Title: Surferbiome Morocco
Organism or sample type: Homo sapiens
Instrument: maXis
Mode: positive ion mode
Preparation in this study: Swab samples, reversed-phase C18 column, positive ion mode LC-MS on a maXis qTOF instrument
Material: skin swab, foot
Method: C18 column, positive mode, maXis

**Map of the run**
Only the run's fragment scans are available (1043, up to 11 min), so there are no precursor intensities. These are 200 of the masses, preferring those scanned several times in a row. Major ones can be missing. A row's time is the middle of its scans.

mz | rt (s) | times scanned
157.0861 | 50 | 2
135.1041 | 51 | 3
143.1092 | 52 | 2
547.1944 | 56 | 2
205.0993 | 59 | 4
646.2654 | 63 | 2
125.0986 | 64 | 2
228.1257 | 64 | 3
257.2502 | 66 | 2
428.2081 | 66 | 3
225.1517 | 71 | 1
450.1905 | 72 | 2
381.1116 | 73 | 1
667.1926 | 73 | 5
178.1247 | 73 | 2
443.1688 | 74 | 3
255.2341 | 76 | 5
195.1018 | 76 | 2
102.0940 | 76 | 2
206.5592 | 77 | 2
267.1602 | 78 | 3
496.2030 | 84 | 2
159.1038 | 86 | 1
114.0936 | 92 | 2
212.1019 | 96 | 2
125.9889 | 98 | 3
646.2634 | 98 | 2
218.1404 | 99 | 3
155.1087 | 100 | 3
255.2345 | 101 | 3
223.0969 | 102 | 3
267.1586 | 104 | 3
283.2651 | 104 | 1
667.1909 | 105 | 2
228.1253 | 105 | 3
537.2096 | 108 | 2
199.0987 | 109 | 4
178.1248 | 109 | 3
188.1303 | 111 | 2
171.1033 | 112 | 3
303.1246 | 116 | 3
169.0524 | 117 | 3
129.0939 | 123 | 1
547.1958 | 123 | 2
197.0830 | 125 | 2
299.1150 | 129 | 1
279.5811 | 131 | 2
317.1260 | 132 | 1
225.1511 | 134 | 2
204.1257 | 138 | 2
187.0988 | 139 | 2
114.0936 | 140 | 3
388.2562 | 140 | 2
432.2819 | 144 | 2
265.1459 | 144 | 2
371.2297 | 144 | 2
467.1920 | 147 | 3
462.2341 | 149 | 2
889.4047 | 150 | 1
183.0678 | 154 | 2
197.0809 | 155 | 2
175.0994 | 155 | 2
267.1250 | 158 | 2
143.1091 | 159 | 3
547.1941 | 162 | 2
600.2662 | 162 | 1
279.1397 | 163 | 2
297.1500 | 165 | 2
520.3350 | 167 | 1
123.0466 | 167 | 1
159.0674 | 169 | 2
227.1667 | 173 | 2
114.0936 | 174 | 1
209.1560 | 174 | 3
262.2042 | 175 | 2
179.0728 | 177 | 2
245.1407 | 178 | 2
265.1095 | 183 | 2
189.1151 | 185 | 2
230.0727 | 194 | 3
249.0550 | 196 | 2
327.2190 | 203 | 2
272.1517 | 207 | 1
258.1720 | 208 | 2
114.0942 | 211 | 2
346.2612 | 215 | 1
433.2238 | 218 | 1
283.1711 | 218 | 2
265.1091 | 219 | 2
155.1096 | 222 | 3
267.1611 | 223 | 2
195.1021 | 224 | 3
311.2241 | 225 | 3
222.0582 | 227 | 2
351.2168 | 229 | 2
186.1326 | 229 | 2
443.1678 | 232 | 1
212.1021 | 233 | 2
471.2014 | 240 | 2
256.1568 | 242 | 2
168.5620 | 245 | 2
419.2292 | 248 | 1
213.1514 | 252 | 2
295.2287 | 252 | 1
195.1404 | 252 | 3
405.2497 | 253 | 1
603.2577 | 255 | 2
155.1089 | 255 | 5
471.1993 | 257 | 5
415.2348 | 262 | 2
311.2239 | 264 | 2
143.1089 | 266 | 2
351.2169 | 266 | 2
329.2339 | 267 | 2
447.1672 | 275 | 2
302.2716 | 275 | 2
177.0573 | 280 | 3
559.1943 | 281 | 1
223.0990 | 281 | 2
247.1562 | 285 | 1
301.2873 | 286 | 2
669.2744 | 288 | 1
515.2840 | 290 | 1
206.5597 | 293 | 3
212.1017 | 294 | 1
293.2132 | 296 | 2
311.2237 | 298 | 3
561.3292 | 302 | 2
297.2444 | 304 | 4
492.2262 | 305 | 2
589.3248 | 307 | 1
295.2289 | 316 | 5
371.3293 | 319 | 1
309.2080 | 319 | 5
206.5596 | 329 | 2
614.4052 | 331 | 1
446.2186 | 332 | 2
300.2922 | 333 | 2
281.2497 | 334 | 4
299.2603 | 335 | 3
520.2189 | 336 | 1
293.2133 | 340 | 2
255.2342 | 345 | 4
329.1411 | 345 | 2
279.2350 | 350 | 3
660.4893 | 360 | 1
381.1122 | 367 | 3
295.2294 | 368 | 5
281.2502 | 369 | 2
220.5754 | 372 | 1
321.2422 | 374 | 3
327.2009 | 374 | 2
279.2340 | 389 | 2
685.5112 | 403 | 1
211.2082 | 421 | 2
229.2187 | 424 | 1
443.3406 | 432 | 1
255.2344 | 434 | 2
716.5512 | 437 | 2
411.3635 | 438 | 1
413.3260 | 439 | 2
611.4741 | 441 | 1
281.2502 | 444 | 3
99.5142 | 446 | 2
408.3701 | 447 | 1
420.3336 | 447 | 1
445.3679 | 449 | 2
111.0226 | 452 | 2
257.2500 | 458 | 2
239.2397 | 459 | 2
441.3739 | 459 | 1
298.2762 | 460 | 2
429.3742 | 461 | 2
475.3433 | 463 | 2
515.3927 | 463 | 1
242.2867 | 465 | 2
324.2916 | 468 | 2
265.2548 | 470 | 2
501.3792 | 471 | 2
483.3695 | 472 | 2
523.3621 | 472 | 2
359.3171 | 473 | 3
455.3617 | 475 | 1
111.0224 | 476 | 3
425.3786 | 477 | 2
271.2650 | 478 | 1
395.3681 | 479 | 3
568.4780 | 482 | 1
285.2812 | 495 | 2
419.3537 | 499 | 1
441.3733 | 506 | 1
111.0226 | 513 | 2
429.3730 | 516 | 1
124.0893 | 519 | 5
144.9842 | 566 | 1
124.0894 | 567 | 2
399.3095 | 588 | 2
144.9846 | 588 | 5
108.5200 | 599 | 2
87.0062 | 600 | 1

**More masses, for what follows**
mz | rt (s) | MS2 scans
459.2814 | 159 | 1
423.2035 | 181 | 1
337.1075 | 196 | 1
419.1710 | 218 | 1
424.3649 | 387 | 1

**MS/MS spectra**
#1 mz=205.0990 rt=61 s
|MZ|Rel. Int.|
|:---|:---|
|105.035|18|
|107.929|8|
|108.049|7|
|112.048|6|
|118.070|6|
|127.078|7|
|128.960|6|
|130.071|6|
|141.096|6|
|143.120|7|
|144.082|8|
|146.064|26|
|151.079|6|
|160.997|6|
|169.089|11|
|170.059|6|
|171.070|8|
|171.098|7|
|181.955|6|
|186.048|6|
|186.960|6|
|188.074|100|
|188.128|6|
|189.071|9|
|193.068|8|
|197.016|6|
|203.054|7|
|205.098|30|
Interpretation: Likely formula C11H12N2O2 ([M+H]+, ion C11H13N2O2+). Confidence 0.98.
Candidates for C11H12N2O2 [M+H]+, with the chance of each: 2-(1H-indol-3-ylmethylamino)acetic acid, O=C(O)CNCc1c[nH]c2ccccc12: 43%; Tryptophan, NC(Cc1c[nH]c2ccccc12)C(=O)O: 7%; something else: 50%
Fragment ions: 105.035: C7H5O+; 144.082: C10H10N+ (loss of CH3NO2); 188.074: C11H10NO2+ (loss of NH3); 205.098: C11H13N2O2+ precursor

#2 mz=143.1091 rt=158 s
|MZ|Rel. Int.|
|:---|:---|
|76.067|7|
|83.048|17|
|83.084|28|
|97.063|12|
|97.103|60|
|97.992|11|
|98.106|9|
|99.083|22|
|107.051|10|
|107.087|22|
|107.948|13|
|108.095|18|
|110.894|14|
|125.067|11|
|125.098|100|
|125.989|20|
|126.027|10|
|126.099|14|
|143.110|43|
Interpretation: Likely formula C8H14O2 ([M+H]+, ion C8H15O2+). Confidence 0.88. Class: Lactones. A better scan would help confirm this.
Candidates for C8H14O2 [M+H]+, with the chance of each: CCCC1CCCC(=O)O1: 31%; gamma-Octanolactone, CCCCC1CCC(=O)O1: 10%; something else: 59%
Fragment ions: 83.048: C5H7O+ (loss of C3H8O); 97.103: C7H13+ (loss of CH2O2); 107.087: C8H11+ (loss of 2 H2O); 125.098: C8H13O+ (loss of H2O)

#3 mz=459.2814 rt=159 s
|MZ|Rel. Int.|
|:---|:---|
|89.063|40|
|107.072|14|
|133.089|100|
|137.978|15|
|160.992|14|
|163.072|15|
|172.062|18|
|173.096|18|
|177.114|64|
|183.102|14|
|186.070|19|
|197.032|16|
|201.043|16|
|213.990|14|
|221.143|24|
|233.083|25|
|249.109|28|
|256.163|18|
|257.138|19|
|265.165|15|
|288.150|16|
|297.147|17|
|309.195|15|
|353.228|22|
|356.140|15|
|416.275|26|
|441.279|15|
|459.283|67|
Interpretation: [M+H]+ of C20H42O11, probably decaethylene glycol, OCCOCCOCCOCCOCCOCCOCCOCCOCCOCCO.

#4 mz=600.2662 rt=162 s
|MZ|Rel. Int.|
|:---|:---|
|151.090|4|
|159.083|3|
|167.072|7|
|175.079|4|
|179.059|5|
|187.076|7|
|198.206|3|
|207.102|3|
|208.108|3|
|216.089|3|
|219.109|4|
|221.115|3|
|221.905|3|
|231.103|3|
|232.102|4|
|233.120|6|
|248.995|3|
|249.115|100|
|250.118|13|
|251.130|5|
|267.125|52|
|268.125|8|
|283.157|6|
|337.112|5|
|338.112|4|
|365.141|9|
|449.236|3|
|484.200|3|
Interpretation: [M+NH4]+ of C28H38O13. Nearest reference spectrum Lyoniresinol 9'-glucoside, COc1cc(C2c3c(cc(OC)c(O)c3OC)CC(CO)C2COC2OC(CO)C(O)C(O)C2O)cc(OC)c1O; the fit is partial, so an isomer is as likely. The spectrum does not separate it from COc1cc(C2c3c(cc(OC)c(O)c3OC)CC(COC3OC(CO)C(O)C(O)C3O)C2CO)cc(OC)c1O. Compound class: Lignan glycosides.
Fragment ions: 159.083: C11H11O+; 167.072: C9H11O3+; 187.076: C12H11O2+; 231.103: C14H15O3+; 233.120: C14H17O3+; 249.115: C14H17O4+; 251.130: C14H19O4+; 267.125: C14H19O5+

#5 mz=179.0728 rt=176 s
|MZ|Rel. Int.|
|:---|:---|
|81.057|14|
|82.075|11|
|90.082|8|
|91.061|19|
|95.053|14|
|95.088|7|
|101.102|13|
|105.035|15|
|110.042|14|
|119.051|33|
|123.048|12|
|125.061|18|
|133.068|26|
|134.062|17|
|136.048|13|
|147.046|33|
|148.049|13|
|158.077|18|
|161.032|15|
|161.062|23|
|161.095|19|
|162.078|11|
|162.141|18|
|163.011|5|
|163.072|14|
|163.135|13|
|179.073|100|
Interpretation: Likely formula C10H10O3 ([M+H]+, ion C10H11O3+).

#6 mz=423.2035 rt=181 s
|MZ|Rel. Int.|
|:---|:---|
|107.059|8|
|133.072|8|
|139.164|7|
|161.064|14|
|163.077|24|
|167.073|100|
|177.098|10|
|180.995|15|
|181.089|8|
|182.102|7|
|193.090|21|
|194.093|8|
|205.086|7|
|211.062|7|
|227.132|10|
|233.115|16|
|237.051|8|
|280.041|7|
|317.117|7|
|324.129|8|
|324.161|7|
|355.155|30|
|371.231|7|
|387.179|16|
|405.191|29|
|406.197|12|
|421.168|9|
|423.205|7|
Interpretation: Tentatively 5,5'-Dimethoxysecoisolariciresinol, COc1cc(CC(CO)C(CO)Cc2cc(OC)c(O)c(OC)c2)cc(OC)c1O (C22H30O8, [M+H]+). Confidence 0.52. Class: Dibenzylbutane lignans. A better scan would help confirm this.
Candidates for C22H30O8 [M+H]+, with the chance of each: 5,5'-Dimethoxysecoisolariciresinol, COc1cc(CC(CO)C(CO)Cc2cc(OC)c(O)c(OC)c2)cc(OC)c1O: 52%; something else: 48%
Fragment ions: 163.077: C10H11O2+; 167.073: C9H11O3+; 181.089: C10H13O3+; 205.086: C12H13O3+; 211.062: C10H11O5+; 227.132: C12H19O4+; 355.155: C21H23O5+; 405.191: C22H29O7+ (loss of H2O); 423.205: C22H31O8+ precursor

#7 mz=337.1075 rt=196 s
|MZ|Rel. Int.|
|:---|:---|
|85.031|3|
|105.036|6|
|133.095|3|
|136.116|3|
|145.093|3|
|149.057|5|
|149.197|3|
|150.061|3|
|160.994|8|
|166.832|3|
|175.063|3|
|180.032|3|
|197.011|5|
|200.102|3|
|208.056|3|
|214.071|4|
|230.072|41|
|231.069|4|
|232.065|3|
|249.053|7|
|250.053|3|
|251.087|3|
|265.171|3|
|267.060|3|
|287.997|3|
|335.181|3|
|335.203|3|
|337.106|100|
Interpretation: [M+Na]+ of C18H18O5, probably Diethylene glycol dibenzoate, O=C(OCCOCCOC(=O)c1ccccc1)c1ccccc1. A better scan would help confirm this. Confidence 0.77.
Candidates for C18H18O5 [M+Na]+, with the chance of each: Diethylene glycol dibenzoate, O=C(OCCOCCOC(=O)c1ccccc1)c1ccccc1: 77%; something else: 23%
Fragment ions: 85.031: C4H5O2+; 149.057: C7H10NaO2+; 175.063: C7H11O5+; 231.069: C13H11O4+; 249.053: C14H10NaO3+ (loss of C4H8O2); 337.106: C18H18NaO5+ precursor

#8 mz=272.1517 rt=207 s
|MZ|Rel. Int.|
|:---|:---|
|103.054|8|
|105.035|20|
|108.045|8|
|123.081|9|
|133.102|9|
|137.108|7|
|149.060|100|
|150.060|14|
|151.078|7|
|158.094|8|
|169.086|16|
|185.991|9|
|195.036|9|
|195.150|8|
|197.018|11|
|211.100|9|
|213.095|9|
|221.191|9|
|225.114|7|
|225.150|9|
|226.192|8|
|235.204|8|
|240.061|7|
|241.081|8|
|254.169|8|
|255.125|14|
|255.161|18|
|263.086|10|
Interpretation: Tentatively 2-[2-(2-hydroxyethoxy)ethoxy]ethyl benzoate, O=C(OCCOCCOCCO)c1ccccc1 (C13H18O5, [M+NH4]+). Confidence 0.69. Class: Benzene and substituted derivatives. A better scan would help confirm this.
Candidates for C13H18O5 [M+NH4]+, with the chance of each: 2-[2-(2-hydroxyethoxy)ethoxy]ethyl benzoate, O=C(OCCOCCOCCO)c1ccccc1: 69%; something else: 31%
Fragment ions: 103.054: C8H7+; 105.035: C7H5O+; 123.081: C8H11O+; 133.102: C10H13+; 149.060: C9H9O2+; 151.078: C9H11O2+; 169.086: C9H13O3+; 211.100: C11H15O4+ (loss of C2H7NO); 225.114: C12H17O4+ (loss of CH5NO); 255.125: C13H19O5+ (loss of NH3)

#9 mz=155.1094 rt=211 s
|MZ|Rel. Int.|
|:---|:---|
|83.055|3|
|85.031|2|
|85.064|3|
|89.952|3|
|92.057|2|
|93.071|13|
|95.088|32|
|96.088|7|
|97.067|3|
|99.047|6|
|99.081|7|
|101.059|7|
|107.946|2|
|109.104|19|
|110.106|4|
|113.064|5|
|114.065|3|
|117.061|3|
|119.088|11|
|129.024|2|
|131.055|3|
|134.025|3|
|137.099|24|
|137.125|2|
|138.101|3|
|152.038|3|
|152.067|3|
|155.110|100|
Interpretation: Likely formula C9H14O2 ([M+H]+, ion C9H15O2+). Confidence 0.86.
Candidates for C9H14O2 [M+H]+, with the chance of each: 5-pent-1-enyloxolan-2-one, CCCC=CC1CCC(=O)O1: 13%; 5-(3-methylbut-1-enyl)oxolan-2-one, CC(C)C=CC1CCC(=O)O1: 4%; something else: 83%
Fragment ions: 85.064: C5H9O+ (loss of C4H6O); 93.071: C7H9+ (loss of C2H6O2); 95.088: C7H11+ (loss of C2H4O2); 97.067: C6H9O+ (loss of C3H6O); 99.081: C6H11O+ (loss of C3H4O); 101.059: C5H9O2+ (loss of C4H6); 119.088: C9H11+ (loss of 2 H2O); 137.099: C9H13O+ (loss of H2O); 155.110: C9H15O2+ precursor

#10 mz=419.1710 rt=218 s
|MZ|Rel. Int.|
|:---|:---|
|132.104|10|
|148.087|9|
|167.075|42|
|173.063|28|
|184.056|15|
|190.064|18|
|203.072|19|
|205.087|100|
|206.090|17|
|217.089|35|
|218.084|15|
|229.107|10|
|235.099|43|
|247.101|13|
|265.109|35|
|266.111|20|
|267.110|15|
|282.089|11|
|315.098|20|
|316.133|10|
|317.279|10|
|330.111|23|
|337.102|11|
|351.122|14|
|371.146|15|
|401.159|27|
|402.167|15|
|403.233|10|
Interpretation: Tentatively syringaresinol, COc1cc(C2OCC3C(c4cc(OC)c(O)c(OC)c4)OCC23)cc(OC)c1O (C22H26O8, [M+H]+). Confidence 0.62. Class: Furanoid lignans.
Candidates, with the chance of each: syringaresinol, COc1cc(C2OCC3C(c4cc(OC)c(O)c(OC)c4)OCC23)cc(OC)c1O as [M+H]+: 62%; COc1cc(C2OC(c3cc(OC)c(O)c(OC)c3)C(CO)C2CO)cc(OC)c1O as [M+H-H2O]+: 3%; something else: 35%
Fragment ions: 173.063: C11H9O2+; 203.072: C12H11O3+; 205.087: C12H13O3+; 217.089: C13H13O3+; 229.107: C11H17O5+; 235.099: C13H15O4+; 247.101: C14H15O4+; 265.109: C14H17O5+; 267.110: C10H19O8+; 351.122: C21H19O5+; 401.159: C22H25O7+ (loss of H2O)

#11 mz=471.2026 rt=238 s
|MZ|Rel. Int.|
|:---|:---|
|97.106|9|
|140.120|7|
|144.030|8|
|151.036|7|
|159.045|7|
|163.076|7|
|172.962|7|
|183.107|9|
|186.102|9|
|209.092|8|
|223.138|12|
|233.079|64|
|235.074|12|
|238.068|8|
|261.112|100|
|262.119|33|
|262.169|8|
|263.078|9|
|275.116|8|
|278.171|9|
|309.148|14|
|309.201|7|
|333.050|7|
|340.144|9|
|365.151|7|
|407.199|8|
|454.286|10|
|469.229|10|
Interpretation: Likely formula C24H32O8 ([M+Na]+, ion C24H32NaO8+). A better scan would help confirm this. Confidence 0.73.
Fragment ions: 151.036: C6H8NaO3+; 159.045: C10H7O2+; 163.076: C10H11O2+; 233.079: C11H14NaO4+; 235.074: C14H12NaO2+; 275.116: C12H19O7+; 309.148: C18H22NaO3+

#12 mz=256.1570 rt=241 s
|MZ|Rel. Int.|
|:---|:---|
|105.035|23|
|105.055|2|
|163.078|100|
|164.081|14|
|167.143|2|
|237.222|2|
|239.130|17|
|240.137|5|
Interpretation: Likely formula C13H18O4 ([M+NH4]+, ion C13H22NO4+). Confidence 0.96. Class: Benzene and substituted derivatives.
Candidates for C13H18O4 [M+NH4]+, with the chance of each: 1-(1-hydroxypropan-2-yloxy)propan-2-yl benzoate, CC(CO)OCC(C)OC(=O)c1ccccc1: 13%; 1-(2-hydroxypropoxy)propan-2-yl benzoate, CC(O)COCC(C)OC(=O)c1ccccc1: 10%; 2-(2-hydroxypropoxy)propyl benzoate, CC(O)COC(C)COC(=O)c1ccccc1: 8%; 2-(1-hydroxypropan-2-yloxy)propyl benzoate, CC(CO)OC(C)COC(=O)c1ccccc1: 5%; something else: 64%
Fragment ions: 105.035: C7H5O+; 163.078: C10H11O2+; 239.130: C13H19O4+ (loss of NH3)

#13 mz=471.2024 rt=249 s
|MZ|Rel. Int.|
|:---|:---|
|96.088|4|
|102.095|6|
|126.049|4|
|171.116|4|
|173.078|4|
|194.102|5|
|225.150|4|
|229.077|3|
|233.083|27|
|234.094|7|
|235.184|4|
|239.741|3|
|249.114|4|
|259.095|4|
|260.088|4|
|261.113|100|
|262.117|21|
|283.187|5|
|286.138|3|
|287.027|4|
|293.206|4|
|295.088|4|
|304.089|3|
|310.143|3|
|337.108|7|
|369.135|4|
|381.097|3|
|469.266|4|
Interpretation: Likely formula C24H32O8 ([M+Na]+, ion C24H32NaO8+). A better scan would help confirm this. Confidence 0.77.
Fragment ions: 259.095: C13H16NaO4+; 337.108: C18H18NaO5+

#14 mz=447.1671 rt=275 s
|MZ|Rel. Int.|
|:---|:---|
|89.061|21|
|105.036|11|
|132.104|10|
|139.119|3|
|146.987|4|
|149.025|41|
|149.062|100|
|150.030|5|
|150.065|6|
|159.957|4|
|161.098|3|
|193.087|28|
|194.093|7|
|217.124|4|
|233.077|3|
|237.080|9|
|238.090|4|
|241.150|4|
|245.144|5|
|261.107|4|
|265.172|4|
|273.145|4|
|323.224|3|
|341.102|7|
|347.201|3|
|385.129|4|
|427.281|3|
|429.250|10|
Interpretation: Likely formula C23H26O9 ([M+H]+, ion C23H27O9+). Confidence 0.91. Class: Benzene and substituted derivatives.
Candidates for C23H26O9 [M+H]+, with the chance of each: O=C(OCCOCCOC(=O)c1ccccc1C(=O)OCCOCCO)c1ccccc1 (in silico): 22%; something else: 78%
Fragment ions: 89.061: C4H9O2+; 105.036: C7H5O+; 149.025: C8H5O3+; 149.062: C9H9O2+; 193.087: C11H13O3+; 237.080: C12H13O5+; 341.102: C19H17O6+; 385.129: C21H21O7+ (loss of C2H6O2)

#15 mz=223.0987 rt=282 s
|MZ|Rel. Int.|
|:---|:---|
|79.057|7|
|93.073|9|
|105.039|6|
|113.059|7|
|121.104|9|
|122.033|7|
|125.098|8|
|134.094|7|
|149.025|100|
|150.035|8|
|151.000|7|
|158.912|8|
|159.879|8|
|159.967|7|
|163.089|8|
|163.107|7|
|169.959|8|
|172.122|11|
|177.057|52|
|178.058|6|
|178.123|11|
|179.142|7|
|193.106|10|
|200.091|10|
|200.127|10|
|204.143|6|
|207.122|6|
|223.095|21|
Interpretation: Likely formula C12H14O4 ([M+H]+, ion C12H15O4+). Confidence 0.90.
Candidates for C12H14O4 [M+H]+, with the chance of each: Diethyl phthalate, CCOC(=O)c1ccccc1C(=O)OCC: 38%; Monobutyl phthalate, CCCCOC(=O)c1ccccc1C(=O)O: 3%; something else: 59%
Fragment ions: 125.098: C8H13O+ (loss of C4H2O3); 149.025: C8H5O3+ (loss of C4H10O); 177.057: C10H9O3+ (loss of C2H6O)

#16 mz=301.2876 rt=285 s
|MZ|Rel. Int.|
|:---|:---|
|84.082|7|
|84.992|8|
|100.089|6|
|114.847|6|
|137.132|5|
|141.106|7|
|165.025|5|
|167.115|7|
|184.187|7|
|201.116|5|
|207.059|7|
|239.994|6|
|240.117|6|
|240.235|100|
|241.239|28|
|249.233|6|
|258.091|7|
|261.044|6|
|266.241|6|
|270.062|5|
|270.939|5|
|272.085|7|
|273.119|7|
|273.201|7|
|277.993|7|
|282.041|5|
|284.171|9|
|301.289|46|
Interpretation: Likely formula C17H36N2O2 ([M+H]+, ion C17H37N2O2+). A better scan would help confirm this. Confidence 0.78.
Candidates, with the chance of each: lauramidopropyl dimethylamine oxide, CCCCCCCCCCCC(=O)NCCC[N+](C)(C)[O-] as [M+H]+: 27%; N-[3-(1-hydroxyethylamino)propyl]dodecanamide, CCCCCCCCCCCC(=O)NCCCNC(C)O as [M+H]+: 5%; N-[3-(2-hydroxyethylamino)propyl]dodecanamide, CCCCCCCCCCCC(=O)NCCCNCCO as [M+H]+: 4%; 3-(dodecanoylamino)propyl-hydroxy-dimethylazanium, CCCCCCCCCCCC(=O)NCCC[N+](C)(C)O as [M]+: 4%; N-[2-(2-hydroxyethylamino)ethyl]tridecanamide, CCCCCCCCCCCCC(=O)NCCNCCO as [M+H]+: 3%; something else: 57%
Fragment ions: 84.082: C5H10N+; 240.235: C15H30NO+ (loss of C2H7NO); 249.233: C16H29N2+; 301.289: C17H37N2O2+ precursor

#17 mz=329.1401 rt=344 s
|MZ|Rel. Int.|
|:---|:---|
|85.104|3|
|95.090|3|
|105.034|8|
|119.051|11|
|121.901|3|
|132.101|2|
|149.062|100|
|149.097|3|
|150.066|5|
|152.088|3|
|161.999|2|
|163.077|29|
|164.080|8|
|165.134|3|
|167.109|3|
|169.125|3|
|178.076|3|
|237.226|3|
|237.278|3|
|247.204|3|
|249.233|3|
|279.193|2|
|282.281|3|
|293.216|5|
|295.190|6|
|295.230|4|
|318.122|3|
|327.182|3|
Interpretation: Likely formula C19H20O5 ([M+H]+, ion C19H21O5+). Confidence 0.86.
Fragment ions: 105.034: C7H5O+; 119.051: C8H7O+; 149.062: C9H9O2+; 163.077: C10H11O2+

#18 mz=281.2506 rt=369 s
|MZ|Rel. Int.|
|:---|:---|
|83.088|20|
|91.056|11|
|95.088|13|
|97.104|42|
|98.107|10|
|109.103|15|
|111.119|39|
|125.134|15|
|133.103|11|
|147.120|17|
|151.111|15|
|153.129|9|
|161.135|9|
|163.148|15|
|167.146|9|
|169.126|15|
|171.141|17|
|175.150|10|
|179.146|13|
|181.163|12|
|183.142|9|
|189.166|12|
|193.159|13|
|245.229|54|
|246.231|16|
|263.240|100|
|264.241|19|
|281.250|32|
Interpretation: Likely formula C18H32O2 ([M+H]+, ion C18H33O2+). Confidence 0.94.
Fragment ions: 83.088: C6H11+; 91.056: C7H7+; 97.104: C7H13+; 109.103: C8H13+; 111.119: C8H15+; 125.134: C9H17+; 133.103: C10H13+; 153.129: C10H17O+; 163.148: C12H19+; 171.141: C10H19O2+; 179.146: C12H19O+; 193.159: C13H21O+ (loss of C5H12O); 245.229: C18H29+ (loss of 2 H2O); 263.240: C18H31O+ (loss of H2O); 281.250: C18H33O2+ precursor

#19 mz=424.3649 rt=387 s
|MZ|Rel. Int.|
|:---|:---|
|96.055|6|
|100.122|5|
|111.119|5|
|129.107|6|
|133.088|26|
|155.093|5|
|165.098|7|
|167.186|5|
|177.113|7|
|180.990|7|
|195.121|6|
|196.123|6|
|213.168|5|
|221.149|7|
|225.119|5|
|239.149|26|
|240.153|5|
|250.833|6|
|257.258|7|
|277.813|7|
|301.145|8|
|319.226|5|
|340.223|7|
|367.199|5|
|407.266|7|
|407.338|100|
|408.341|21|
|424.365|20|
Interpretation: Likely Laureth-5, CCCCCCCCCCCCOCCOCCOCCOCCOCCO or a close isomer (C22H46O6, [M+NH4]+). Confidence 0.80.
Fragment ions: 111.119: C8H15+; 213.168: C16H21+; 239.149: C10H23O6+; 407.338: C22H47O6+ (loss of NH3); 424.365: C22H50NO6+ precursor

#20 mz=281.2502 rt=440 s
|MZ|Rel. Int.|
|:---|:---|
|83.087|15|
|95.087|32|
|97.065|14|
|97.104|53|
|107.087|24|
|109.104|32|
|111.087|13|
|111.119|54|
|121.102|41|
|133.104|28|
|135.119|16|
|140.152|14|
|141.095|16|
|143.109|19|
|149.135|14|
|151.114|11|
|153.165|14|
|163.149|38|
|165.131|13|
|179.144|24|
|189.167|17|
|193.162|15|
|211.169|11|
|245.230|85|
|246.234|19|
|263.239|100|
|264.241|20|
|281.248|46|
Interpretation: Likely formula C18H32O2 ([M+H]+, ion C18H33O2+). Confidence 0.92.
Fragment ions: 83.087: C6H11+; 95.087: C7H11+; 97.065: C6H9O+; 97.104: C7H13+; 107.087: C8H11+; 111.119: C8H15+; 121.102: C9H13+; 133.104: C10H13+; 135.119: C10H15+; 143.109: C8H15O2+; 149.135: C11H17+; 151.114: C10H15O+; 153.165: C11H21+; 163.149: C12H19+; 179.144: C12H19O+; 193.162: C13H21O+ (loss of C5H12O); 245.230: C18H29+ (loss of 2 H2O); 263.239: C18H31O+ (loss of H2O); 281.248: C18H33O2+ precursor

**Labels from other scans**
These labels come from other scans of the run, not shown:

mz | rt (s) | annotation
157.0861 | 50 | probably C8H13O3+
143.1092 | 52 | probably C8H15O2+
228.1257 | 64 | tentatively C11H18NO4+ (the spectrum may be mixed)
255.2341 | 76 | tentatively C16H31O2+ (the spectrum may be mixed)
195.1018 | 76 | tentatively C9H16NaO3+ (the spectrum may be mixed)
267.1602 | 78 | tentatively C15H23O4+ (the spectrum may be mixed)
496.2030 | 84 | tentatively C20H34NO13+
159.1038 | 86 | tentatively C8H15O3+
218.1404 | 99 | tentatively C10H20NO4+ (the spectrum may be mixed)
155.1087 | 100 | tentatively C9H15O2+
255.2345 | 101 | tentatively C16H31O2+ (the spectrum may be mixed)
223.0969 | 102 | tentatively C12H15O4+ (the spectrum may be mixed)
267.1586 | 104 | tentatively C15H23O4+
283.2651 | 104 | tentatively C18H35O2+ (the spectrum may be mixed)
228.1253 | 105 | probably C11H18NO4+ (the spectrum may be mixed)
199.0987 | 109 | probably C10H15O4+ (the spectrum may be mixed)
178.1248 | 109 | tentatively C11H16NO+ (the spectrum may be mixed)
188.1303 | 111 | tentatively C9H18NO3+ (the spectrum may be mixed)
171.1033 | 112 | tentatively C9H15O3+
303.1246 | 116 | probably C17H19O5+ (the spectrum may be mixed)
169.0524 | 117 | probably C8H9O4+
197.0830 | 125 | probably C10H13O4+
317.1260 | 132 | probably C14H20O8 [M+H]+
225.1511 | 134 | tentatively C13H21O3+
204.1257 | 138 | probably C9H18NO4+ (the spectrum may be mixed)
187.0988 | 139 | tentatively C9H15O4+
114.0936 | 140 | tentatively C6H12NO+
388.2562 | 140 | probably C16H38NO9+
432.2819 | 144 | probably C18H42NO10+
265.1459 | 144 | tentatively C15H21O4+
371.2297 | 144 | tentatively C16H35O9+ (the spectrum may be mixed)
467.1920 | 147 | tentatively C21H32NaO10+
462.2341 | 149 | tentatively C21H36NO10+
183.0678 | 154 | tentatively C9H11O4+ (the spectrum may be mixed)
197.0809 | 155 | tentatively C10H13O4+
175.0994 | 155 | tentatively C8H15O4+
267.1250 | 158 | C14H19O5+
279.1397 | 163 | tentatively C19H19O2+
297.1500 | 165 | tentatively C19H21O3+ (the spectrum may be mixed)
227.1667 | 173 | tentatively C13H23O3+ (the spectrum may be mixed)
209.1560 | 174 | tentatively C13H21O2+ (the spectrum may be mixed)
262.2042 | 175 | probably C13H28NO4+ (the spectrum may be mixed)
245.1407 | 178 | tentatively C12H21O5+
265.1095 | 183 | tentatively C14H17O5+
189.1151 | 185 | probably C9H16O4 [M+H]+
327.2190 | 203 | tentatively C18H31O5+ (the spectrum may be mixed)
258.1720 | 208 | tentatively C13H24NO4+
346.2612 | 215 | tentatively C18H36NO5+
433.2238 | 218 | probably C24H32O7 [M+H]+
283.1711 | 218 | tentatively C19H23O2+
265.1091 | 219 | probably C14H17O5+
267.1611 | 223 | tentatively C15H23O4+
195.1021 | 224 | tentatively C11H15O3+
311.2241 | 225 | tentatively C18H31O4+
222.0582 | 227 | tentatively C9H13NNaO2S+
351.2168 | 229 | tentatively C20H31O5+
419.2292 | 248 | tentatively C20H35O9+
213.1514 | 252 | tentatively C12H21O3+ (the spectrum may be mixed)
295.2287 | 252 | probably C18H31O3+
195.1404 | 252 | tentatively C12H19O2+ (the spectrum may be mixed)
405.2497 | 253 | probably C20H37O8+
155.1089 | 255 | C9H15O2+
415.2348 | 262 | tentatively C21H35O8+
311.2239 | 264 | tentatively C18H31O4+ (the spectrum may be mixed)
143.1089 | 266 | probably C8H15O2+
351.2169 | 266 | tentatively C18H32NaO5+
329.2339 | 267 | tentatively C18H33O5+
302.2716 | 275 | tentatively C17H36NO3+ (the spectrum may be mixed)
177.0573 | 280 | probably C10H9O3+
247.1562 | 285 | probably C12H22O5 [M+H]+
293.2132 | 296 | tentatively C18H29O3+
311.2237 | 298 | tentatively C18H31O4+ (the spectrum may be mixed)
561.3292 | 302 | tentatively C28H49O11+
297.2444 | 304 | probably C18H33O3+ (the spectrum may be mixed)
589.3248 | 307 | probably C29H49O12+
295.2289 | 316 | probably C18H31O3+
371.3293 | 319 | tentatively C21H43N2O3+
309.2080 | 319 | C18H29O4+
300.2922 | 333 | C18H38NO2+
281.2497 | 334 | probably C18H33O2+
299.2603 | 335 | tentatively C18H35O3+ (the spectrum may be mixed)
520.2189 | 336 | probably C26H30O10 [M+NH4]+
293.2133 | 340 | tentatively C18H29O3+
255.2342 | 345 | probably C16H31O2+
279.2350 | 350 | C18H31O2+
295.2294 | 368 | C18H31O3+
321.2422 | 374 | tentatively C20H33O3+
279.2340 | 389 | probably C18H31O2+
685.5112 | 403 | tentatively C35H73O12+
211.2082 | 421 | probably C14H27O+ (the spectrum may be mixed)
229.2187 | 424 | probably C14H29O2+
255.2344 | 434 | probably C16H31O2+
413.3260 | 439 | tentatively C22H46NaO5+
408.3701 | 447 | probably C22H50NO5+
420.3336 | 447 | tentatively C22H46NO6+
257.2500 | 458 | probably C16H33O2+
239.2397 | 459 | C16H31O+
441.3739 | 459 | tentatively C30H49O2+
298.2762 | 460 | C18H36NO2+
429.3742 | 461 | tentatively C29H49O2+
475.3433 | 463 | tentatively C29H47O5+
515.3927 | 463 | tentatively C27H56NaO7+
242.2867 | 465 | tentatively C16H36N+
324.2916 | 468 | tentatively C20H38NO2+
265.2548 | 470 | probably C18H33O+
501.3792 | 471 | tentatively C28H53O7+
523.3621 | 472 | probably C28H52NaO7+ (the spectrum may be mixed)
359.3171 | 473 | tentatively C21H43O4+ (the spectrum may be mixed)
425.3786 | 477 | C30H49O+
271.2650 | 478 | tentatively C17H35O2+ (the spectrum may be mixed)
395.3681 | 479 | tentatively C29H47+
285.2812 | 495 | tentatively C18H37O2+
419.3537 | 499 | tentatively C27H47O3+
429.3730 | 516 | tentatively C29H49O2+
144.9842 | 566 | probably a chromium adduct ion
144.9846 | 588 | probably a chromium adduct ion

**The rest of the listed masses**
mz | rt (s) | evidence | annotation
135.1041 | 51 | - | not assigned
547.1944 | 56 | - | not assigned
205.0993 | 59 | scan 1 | probably C11H12N2O2 [M+H]+
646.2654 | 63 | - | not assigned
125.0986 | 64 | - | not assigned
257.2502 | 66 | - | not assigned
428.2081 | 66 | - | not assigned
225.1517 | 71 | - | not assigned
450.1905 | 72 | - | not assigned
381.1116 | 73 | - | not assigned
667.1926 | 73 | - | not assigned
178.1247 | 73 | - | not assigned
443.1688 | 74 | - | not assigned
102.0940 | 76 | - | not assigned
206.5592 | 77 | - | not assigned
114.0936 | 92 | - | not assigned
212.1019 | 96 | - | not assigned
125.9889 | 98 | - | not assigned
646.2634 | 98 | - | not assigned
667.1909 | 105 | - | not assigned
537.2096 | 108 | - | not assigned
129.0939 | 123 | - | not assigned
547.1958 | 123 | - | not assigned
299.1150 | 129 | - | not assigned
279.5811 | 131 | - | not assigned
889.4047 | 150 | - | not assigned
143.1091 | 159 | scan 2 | probably C8H14O2 [M+H]+
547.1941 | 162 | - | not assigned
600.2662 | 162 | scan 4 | tentatively Lyoniresinol 9'-glucoside or an isomer, C28H38O13 [M+NH4]+
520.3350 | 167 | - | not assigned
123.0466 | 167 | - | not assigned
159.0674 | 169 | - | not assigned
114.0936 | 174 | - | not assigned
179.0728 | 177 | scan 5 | probably C10H10O3 [M+H]+
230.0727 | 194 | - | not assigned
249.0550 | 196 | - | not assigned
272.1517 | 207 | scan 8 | tentatively 2-[2-(2-hydroxyethoxy)ethoxy]ethyl benzoate, C13H18O5 [M+NH4]+, usually a lab contaminant
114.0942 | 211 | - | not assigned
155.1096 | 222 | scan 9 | probably C9H14O2 [M+H]+
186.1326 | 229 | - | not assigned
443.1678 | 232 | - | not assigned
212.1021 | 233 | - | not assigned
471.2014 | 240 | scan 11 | probably C24H32O8 [M+Na]+
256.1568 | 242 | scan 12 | probably C13H18O4 [M+NH4]+
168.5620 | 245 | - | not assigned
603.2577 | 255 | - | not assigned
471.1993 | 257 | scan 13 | probably C24H32O8 [M+Na]+
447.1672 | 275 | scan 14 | probably C23H26O9 [M+H]+
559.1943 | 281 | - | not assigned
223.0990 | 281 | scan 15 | probably C12H14O4 [M+H]+
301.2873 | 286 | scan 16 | probably C17H36N2O2 [M+H]+
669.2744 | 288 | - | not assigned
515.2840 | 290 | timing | probably [2M+Na]+ of the molecule that gives 247.1562 (C12H22O5)
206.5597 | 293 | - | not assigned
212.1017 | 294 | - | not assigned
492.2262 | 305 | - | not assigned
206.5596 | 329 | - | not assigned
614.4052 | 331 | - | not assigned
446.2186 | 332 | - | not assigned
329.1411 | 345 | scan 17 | probably C19H20O5 [M+H]+
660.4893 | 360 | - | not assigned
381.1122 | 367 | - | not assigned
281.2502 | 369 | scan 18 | probably C18H32O2 [M+H]+
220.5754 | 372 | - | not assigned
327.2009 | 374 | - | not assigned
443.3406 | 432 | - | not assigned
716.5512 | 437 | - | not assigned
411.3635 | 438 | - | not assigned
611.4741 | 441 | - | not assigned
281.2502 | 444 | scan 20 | probably C18H32O2 [M+H]+
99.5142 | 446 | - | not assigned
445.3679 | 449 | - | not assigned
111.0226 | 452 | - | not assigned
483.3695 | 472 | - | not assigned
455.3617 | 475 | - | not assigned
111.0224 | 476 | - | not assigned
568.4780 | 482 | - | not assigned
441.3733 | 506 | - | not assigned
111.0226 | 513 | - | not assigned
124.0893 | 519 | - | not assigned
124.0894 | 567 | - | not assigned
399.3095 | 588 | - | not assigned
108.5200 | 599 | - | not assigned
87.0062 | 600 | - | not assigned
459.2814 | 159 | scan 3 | likely decaethylene glycol, C20H42O11 [M+H]+, usually a lab contaminant
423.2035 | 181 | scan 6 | tentatively 5,5'-Dimethoxysecoisolariciresinol, C22H30O8 [M+H]+
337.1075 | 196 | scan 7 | likely Diethylene glycol dibenzoate, C18H18O5 [M+Na]+, usually a lab contaminant
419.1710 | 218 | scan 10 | tentatively syringaresinol, C22H26O8 [M+H]+
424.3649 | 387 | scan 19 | likely Laureth-5 or an isomer, C22H46O6 [M+NH4]+, usually a lab contaminant

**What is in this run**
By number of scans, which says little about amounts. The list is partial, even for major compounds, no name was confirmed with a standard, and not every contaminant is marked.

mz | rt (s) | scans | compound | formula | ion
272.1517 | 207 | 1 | tentatively 2-[2-(2-hydroxyethoxy)ethoxy]ethyl benzoate, usually a lab contaminant | C13H18O5 | [M+NH4]+
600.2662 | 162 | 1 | tentatively Lyoniresinol 9'-glucoside or an isomer | C28H38O13 | [M+NH4]+
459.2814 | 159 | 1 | likely decaethylene glycol, usually a lab contaminant | C20H42O11 | [M+H]+
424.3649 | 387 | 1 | likely Laureth-5 or an isomer, usually a lab contaminant | C22H46O6 | [M+NH4]+
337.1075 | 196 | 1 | likely Diethylene glycol dibenzoate, usually a lab contaminant | C18H18O5 | [M+Na]+
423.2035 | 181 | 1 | tentatively 5,5'-Dimethoxysecoisolariciresinol | C22H30O8 | [M+H]+
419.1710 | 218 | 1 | tentatively syringaresinol | C22H26O8 | [M+H]+